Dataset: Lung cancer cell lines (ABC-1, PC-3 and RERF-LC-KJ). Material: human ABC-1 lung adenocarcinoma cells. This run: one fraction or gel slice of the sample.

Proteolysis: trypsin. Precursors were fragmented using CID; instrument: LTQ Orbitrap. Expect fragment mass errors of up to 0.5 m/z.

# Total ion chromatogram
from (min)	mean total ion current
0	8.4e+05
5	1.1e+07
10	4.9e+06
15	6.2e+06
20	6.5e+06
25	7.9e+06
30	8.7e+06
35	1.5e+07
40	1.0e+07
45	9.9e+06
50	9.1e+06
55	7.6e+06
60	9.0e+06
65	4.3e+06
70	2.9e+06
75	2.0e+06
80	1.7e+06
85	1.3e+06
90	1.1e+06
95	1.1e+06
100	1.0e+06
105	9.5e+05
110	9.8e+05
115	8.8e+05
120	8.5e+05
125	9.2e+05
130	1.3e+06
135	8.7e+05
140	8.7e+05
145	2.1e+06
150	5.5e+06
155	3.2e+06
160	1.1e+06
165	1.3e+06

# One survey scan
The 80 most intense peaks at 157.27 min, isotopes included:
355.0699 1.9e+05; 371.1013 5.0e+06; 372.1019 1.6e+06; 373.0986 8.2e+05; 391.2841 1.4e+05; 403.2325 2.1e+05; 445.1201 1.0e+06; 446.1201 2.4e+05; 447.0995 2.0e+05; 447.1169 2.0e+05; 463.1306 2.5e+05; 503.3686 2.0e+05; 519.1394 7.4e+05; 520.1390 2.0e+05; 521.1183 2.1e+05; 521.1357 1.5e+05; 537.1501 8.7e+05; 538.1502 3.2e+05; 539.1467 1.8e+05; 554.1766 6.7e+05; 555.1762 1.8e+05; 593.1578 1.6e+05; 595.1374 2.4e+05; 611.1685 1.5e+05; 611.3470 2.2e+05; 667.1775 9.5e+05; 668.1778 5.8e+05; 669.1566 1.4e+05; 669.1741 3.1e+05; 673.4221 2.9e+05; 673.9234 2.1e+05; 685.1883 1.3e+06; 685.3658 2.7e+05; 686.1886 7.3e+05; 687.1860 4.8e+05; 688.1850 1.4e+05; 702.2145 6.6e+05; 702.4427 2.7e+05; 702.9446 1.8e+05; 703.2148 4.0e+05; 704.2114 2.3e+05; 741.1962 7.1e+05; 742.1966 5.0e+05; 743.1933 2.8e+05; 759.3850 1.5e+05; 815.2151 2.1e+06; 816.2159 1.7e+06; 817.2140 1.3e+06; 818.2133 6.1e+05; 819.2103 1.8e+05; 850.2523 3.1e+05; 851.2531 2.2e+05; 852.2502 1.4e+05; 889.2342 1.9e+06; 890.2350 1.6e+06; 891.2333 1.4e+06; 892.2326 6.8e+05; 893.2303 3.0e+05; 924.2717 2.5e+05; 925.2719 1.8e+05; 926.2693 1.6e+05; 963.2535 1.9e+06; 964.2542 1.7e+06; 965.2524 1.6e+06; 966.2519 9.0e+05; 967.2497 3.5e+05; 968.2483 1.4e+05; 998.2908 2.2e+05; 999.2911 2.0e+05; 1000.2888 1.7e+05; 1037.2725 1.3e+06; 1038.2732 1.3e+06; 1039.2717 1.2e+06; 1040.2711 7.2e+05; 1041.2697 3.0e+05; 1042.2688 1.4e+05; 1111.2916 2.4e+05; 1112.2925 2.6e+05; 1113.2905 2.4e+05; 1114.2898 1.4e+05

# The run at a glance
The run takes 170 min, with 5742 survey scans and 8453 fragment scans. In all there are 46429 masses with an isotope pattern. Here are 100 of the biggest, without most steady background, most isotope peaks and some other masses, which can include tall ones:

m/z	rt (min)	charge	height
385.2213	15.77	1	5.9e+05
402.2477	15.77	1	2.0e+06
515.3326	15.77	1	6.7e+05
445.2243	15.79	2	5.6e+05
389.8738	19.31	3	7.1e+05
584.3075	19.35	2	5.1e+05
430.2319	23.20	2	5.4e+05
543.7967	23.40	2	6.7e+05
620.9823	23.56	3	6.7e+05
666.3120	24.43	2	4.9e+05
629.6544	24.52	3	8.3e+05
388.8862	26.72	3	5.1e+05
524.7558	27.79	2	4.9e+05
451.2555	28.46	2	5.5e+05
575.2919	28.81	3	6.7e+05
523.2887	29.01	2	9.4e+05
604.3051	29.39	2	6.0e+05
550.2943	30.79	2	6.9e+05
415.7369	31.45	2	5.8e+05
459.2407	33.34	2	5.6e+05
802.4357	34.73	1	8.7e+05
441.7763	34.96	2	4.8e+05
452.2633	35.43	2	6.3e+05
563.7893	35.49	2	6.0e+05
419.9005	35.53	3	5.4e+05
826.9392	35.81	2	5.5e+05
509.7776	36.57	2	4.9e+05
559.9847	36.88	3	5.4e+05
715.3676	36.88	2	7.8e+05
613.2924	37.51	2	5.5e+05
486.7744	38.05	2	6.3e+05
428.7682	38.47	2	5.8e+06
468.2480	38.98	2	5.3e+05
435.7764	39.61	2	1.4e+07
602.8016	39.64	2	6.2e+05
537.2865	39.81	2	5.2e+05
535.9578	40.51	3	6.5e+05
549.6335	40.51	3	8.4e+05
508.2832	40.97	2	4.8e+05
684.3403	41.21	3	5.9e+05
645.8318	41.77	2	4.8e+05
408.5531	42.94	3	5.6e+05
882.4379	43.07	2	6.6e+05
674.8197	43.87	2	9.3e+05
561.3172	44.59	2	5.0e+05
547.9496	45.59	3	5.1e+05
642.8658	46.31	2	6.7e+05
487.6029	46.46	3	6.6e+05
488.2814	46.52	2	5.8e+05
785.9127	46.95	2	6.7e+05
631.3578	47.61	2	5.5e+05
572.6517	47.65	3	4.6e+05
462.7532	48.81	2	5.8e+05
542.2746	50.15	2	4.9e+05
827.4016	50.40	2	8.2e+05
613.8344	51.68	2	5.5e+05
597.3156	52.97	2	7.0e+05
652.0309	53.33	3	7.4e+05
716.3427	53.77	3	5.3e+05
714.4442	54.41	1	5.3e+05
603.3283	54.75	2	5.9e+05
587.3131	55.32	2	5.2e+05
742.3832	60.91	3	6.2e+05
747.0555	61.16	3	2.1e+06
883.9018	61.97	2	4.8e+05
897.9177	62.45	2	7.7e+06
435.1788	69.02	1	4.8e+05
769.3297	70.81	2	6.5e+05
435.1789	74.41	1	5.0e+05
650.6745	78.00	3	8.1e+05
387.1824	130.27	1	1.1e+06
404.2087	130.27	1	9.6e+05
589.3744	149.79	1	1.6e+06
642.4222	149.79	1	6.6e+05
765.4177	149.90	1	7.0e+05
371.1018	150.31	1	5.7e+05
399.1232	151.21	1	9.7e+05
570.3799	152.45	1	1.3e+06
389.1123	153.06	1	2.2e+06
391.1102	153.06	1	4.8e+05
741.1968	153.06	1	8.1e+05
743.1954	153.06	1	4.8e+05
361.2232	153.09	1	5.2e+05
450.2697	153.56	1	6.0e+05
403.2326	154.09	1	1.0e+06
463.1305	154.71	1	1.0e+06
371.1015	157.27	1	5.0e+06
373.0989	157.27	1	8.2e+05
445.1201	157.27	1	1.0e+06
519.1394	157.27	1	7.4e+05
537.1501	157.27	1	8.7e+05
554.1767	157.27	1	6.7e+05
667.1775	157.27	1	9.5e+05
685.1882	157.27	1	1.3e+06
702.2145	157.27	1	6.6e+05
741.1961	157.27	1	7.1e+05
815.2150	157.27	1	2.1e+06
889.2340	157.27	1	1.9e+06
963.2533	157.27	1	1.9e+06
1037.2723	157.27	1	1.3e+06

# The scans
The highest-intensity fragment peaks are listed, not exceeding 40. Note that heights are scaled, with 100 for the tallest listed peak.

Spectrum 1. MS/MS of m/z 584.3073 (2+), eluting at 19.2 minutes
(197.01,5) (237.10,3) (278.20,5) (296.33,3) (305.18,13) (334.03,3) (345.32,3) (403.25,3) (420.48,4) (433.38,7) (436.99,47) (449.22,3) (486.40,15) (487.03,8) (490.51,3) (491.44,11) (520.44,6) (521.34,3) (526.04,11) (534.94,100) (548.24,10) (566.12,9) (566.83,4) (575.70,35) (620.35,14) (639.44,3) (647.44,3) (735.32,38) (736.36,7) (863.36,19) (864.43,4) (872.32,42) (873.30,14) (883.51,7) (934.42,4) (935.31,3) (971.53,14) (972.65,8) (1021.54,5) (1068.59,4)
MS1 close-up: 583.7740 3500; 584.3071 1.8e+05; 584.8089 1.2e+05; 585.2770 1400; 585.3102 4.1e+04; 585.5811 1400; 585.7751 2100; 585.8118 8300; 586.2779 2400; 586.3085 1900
Shortlist:
* VPVHDVTDASK | confident
Fragment matches: b2 (197.01), b3-H2O (278.20), b3 (296.33), y3 (305.18), y4-NH3 (403.25), b4 (433.38), y8 2+ (436.99), y9 2+ (486.40), y10-H2O 2+ (526.04), y10 2+ (534.94), b5 (548.24), precursor-H2O 2+ (575.70), y6 (620.35), b6 (647.44), y7 (735.32), y7 M+1 (736.36), b8 (863.36), b8 M+1 (864.43), y8 (872.32), y8 M+1 (873.30), b9 (934.42), b9 M+1 (935.31), y9 (971.53), y9 M+1 (972.65), b10 (1021.54), y10 (1068.59)

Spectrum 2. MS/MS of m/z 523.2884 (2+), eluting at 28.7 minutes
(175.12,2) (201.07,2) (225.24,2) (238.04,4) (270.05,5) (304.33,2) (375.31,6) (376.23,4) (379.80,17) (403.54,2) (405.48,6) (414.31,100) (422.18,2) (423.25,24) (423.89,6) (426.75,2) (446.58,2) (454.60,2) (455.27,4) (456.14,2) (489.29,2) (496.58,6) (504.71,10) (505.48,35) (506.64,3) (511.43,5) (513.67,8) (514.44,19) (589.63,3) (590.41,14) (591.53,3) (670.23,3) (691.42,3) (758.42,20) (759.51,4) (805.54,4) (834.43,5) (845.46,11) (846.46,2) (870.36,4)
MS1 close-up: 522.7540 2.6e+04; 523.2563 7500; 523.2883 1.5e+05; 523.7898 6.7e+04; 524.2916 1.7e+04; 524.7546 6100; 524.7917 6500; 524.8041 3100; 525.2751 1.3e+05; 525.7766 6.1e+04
Shortlist:
* LSSPATLNSR | confident
Fragment matches: y1 (175.12), b2 (201.07), b3-H2O (270.05), y3 (376.23), y7 2+ (379.80), y8-H2O 2+ (414.31), y8 2+ (423.25), y4 (489.29), precursor-H2O 2+ (514.44), y5 (590.41), y5 M+1 (591.53), b7 (670.23), y7 (758.42), y7 M+1 (759.51), y8 (845.46), y8 M+1 (846.46)

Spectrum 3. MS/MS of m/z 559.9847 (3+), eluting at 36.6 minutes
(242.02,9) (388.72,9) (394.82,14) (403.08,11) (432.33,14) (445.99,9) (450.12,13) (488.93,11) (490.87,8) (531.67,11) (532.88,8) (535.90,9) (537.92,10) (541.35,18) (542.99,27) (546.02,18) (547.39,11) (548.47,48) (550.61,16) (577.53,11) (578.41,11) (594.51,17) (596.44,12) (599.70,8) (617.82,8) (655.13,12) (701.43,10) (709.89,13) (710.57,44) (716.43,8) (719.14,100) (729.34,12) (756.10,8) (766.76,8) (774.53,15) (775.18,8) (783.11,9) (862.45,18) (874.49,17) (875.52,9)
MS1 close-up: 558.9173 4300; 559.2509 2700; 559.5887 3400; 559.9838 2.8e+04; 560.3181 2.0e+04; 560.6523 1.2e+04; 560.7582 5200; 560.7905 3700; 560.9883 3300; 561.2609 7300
Shortlist:
* LQQSHPLSATQIQVK | confident
Fragment matches: b2 (242.02), b7 2+ (403.08), y10 2+ (542.99), b11 2+ (596.44), y12 2+ (655.13), y6 (716.43), y13 2+ (719.14), b14 2+ (766.76), y14 2+ (783.11), y8 (874.49), y8 M+1 (875.52)

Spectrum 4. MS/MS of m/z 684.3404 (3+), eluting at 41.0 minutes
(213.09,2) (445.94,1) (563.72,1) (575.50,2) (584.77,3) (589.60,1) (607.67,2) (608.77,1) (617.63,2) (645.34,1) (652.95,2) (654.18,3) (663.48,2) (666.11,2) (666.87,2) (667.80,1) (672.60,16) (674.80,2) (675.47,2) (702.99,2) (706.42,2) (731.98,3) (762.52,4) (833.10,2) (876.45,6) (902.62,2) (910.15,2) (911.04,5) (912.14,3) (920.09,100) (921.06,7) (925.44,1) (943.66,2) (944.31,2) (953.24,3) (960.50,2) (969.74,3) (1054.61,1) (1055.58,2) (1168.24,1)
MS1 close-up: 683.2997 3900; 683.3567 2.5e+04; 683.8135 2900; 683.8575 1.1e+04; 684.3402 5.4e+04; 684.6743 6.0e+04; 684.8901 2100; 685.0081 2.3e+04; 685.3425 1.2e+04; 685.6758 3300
Shortlist:
* IVSSSDVGHDEYSTQSLVK | confident
Fragment matches: b2 (213.09), y16 3+ (584.77), y11 2+ (654.18), y6 (675.47), y13 2+ (731.98), y7 (762.52), y15 2+ (833.10), y16 2+ (876.45), y17-H2O 2+ (911.04), y17 2+ (920.09), b18 2+ (953.24), y18-H2O 2+ (960.50), y18 2+ (969.74), y9 (1054.61)

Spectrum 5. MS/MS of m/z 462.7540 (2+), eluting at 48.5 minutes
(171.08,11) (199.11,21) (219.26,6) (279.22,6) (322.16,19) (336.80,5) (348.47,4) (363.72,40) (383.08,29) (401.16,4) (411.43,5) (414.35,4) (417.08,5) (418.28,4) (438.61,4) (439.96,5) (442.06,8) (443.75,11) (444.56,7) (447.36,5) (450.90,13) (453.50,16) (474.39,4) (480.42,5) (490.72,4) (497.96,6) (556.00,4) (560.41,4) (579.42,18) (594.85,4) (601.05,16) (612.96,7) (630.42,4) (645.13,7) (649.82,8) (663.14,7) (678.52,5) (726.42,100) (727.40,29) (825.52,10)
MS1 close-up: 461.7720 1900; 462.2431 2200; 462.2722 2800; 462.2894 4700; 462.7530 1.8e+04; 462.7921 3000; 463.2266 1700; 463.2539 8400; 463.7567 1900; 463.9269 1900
Shortlist:
* VVFQEFR | confident
Fragment matches: a2 (171.08), b2 (199.11), y2 (322.16), y5 2+ (363.72), b4 (474.39), y4 (579.42), y5 (726.42), y5 M+1 (727.40), y6 (825.52)

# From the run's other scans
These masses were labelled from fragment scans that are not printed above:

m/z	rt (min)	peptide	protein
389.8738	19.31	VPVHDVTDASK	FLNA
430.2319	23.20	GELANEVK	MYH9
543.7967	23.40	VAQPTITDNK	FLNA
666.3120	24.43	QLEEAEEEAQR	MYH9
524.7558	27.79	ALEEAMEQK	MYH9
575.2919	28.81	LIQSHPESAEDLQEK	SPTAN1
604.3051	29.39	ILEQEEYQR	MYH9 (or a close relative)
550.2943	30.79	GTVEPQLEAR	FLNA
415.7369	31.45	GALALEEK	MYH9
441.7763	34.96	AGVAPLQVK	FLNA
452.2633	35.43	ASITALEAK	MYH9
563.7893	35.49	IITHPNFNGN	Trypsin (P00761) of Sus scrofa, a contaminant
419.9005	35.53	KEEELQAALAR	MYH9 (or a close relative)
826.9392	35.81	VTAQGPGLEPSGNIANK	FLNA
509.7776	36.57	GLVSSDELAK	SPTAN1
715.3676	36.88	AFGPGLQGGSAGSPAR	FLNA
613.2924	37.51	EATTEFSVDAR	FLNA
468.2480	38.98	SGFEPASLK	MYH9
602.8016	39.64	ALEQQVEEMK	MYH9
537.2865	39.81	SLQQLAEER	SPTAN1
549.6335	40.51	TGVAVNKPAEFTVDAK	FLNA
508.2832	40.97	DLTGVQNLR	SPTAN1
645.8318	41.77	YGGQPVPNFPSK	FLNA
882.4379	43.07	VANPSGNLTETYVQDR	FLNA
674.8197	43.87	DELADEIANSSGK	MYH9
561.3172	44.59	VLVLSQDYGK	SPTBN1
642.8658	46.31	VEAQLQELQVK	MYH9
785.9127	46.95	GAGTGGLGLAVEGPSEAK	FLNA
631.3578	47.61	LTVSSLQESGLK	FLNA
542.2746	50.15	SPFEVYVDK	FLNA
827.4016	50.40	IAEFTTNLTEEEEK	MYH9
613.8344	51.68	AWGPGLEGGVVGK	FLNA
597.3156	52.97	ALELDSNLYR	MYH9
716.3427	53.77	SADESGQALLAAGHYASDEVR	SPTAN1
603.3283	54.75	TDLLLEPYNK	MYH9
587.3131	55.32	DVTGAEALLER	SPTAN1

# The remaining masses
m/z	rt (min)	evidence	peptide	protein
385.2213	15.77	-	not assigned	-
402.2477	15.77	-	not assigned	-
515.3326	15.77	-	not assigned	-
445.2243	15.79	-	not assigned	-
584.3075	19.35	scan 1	VPVHDVTDASK	FLNA
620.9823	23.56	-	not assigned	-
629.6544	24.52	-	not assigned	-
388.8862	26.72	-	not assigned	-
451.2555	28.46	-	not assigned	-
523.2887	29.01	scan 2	LSSPATLNSR	Trypsin (P00761) of Sus scrofa, a contaminant
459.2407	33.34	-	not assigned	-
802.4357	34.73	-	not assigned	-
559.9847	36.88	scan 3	LQQSHPLSATQIQVK	SPTAN1
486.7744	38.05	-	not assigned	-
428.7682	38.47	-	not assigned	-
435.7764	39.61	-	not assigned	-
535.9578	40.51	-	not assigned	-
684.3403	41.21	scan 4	IVSSSDVGHDEYSTQSLVK	SPTBN1
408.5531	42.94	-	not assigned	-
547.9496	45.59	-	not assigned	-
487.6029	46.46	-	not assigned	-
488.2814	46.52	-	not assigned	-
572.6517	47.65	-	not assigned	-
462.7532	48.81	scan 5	VVFQEFR	MYH9
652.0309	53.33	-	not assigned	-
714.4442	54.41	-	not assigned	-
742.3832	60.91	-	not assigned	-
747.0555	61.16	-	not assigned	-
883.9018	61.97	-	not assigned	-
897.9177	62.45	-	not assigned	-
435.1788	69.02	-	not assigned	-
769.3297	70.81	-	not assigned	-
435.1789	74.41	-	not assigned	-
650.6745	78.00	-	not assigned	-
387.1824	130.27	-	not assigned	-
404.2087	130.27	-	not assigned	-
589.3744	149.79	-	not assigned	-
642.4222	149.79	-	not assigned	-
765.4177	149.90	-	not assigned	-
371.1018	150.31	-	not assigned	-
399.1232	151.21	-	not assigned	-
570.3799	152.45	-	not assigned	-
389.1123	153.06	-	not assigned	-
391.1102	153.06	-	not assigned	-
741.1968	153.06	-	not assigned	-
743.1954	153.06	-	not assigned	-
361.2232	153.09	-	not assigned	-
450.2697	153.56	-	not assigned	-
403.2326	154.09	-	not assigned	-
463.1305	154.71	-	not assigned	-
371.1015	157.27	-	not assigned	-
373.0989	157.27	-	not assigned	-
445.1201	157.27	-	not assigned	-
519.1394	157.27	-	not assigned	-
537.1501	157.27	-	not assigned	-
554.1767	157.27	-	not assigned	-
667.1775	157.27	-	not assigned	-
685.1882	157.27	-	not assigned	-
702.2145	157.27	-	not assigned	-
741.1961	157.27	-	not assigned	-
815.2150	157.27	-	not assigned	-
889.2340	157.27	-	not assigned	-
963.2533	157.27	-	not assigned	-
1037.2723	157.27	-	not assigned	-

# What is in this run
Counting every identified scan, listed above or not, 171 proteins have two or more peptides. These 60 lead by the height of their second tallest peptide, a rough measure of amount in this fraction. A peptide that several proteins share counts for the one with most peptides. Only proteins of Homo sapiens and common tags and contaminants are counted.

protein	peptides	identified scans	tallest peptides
Trypsin (P00761, Sus scrofa), a common contaminant	7	19	8.8e+06 1.5e+06 9.4e+05
Myosin-9 (MYH9, P35579)	75	133	1.2e+06 9.3e+05 8.2e+05
Filamin-A (FLNA, P21333)	86	110	8.4e+05 8.0e+05 7.8e+05
Spectrin alpha chain, non-erythrocytic 1 (SPTAN1, Q13813)	106	138	6.7e+05 5.4e+05 5.3e+05
Spectrin beta chain, non-erythrocytic 1 (SPTBN1, Q01082)	93	133	5.9e+05 5.0e+05 4.5e+05
Solute carrier family 2, facilitated glucose transporter member 1 (SLC2A1, P11166)	6	10	4.3e+05 4.3e+05 1.1e+05
Nuclear mitotic apparatus protein 1 (NUMA1, Q14980)	83	115	4.0e+05 3.9e+05 3.9e+05
Neuroblast differentiation-associated protein AHNAK (AHNAK, Q09666)	68	73	3.9e+05 3.9e+05 3.6e+05
Filamin-B (FLNB, O75369)	71	90	3.8e+05 3.7e+05 3.7e+05
Eukaryotic translation initiation factor 4 gamma 1 (EIF4G1, Q04637)	34	41	3.1e+05 3.1e+05 2.8e+05
Actin, cytoplasmic 2 (ACTG1, P63261) (or a close relative)	9	13	4.4e+05 3.1e+05 2.9e+05
Elongation factor 1-alpha 1 (EEF1A1, P68104) (or a close relative)	6	8	6.0e+05 3.0e+05 6.5e+04
Plectin (PLEC, Q15149)	136	152	2.8e+05 2.7e+05 2.6e+05
Fatty acid synthase (FASN, P49327)	49	57	3.3e+05 2.7e+05 2.2e+05
Myoferlin (MYOF, Q9NZM1)	45	53	2.7e+05 2.1e+05 1.7e+05
Talin-1 (TLN1, Q9Y490)	48	55	2.2e+05 1.7e+05 1.7e+05
Envoplakin (EVPL, Q92817)	47	50	1.9e+05 1.7e+05 1.6e+05
Tight junction protein 1 (TJP1, Q07157)	35	37	1.5e+05 1.5e+05 1.4e+05
Reticulon-4 (RTN4, Q9NQC3)	3	3	1.6e+05 1.5e+05 2.0e+04
Desmoplakin (DSP, P15924)	48	51	1.8e+05 1.3e+05 1.2e+05
L-lactate dehydrogenase B chain (LDHB, P07195)	7	7	1.5e+05 1.3e+05 1.1e+05
Protein AHNAK2 (AHNAK2, Q8IVF2)	27	29	2.8e+05 1.2e+05 9.4e+04
Small ubiquitin-related modifier 2 (SUMO2, P61956)	2	3	3.1e+05 1.2e+05
L-lactate dehydrogenase A chain (LDHA, P00338)	6	7	1.2e+05 1.0e+05 5.2e+04
Sodium-dependent phosphate transport protein 2B (SLC34A2, O95436)	6	6	1.6e+05 1.0e+05 7.6e+04
Heat shock protein HSP 90-beta (HSP90AB1, P08238)	10	10	1.1e+05 9.6e+04 8.3e+04
Ras GTPase-activating-like protein IQGAP1 (IQGAP1, P46940)	30	33	1.0e+05 9.1e+04 7.8e+04
Ribosome-binding protein 1 (RRBP1, Q9P2E9)	28	28	1.1e+05 9.0e+04 7.9e+04
Treacle protein (TCOF1, Q13428)	22	25	1.1e+05 8.9e+04 6.9e+04
Ubiquitin-ribosomal protein eL40 fusion protein (UBA52, P62987) (or a close relative)	3	3	8.1e+05 8.9e+04 7.1e+04
Sodium/potassium-transporting ATPase subunit alpha-1 (ATP1A1, P05023)	10	10	9.4e+04 8.7e+04 6.5e+04
Myosin-14 (MYH14, Q7Z406)	33	33	1.2e+05 8.2e+04 7.5e+04
Stalled ribosome sensor GCN1 (GCN1, Q92616)	27	28	8.3e+04 8.0e+04 6.6e+04
Signal peptide peptidase (HM13, Q8TCT9)	7	8	1.1e+05 8.0e+04 4.2e+04
Periplakin (PPL, O60437)	32	34	7.9e+04 7.7e+04 7.6e+04
Multifunctional protein CAD (CAD, P27708)	23	24	1.1e+05 7.7e+04 6.0e+04
U5 small nuclear ribonucleoprotein 200 kDa helicase (SNRNP200, O75643)	29	31	8.1e+04 7.4e+04 6.6e+04
Keratin, type II cytoskeletal 7 (KRT7, P08729)	12	12	8.4e+04 7.3e+04 7.3e+04
Nucleoprotein TPR (TPR, P12270)	34	36	7.9e+04 7.2e+04 6.5e+04
Cytoskeleton-associated protein 5 (CKAP5, Q14008)	21	21	8.3e+04 7.2e+04 7.1e+04
Protein transport protein Sec16A (SEC16A, O15027)	22	23	8.0e+04 6.9e+04 6.7e+04
ADP/ATP translocase 2 (SLC25A5, P05141)	5	5	7.9e+04 6.9e+04 6.7e+04
Clathrin heavy chain 1 (CLTC, Q00610)	16	18	7.1e+04 6.7e+04 5.5e+04
Microtubule-associated protein 4 (MAP4, P27816)	15	16	7.3e+04 6.6e+04 5.7e+04
Sarcoplasmic/endoplasmic reticulum calcium ATPase 2 (ATP2A2, P16615)	5	6	8.0e+04 6.4e+04 4.8e+04
Monocarboxylate transporter 4 (SLC16A3, O15427)	5	5	7.7e+04 6.3e+04 4.5e+04
Fibronectin (FN1, P02751)	17	18	7.2e+04 6.2e+04 5.9e+04
Exophilin-5 (EXPH5, Q8NEV8)	23	23	8.1e+04 6.0e+04 5.9e+04
Amino acid transporter heavy chain SLC3A2 (SLC3A2, P08195)	8	8	8.6e+04 5.9e+04 4.9e+04
Afadin (AFDN, P55196)	16	16	6.1e+04 5.6e+04 4.6e+04
DNA-dependent protein kinase catalytic subunit (PRKDC, P78527)	33	33	7.0e+04 5.5e+04 4.8e+04
Golgin subfamily A member 4 (GOLGA4, Q13439)	39	40	7.7e+04 5.2e+04 5.1e+04
Cation-independent mannose-6-phosphate receptor (IGF2R, P11717)	11	11	5.4e+04 5.2e+04 4.0e+04
Synaptogyrin-2 (SYNGR2, O43760)	4	4	8.2e+04 5.2e+04 3.2e+04
Heat shock cognate 71 kDa protein (HSPA8, P11142)	7	8	5.2e+04 5.1e+04 4.1e+04
Cytoplasmic dynein 1 heavy chain 1 (DYNC1H1, Q14204)	32	33	5.1e+04 4.8e+04 4.3e+04
Remodeling and spacing factor 1 (RSF1, Q96T23)	12	13	6.4e+04 4.8e+04 3.5e+04
Isoform 2 of Spectrin beta chain, non-erythrocytic 1 (SPTBN1, Q01082-3)	3	3	1.2e+05 4.8e+04 1.7e+04
Protein scribble homolog (SCRIB, Q14160)	15	15	4.9e+04 4.7e+04 4.3e+04
NPC intracellular cholesterol transporter 1 (NPC1, O15118)	4	4	1.0e+05 4.7e+04 2.4e+04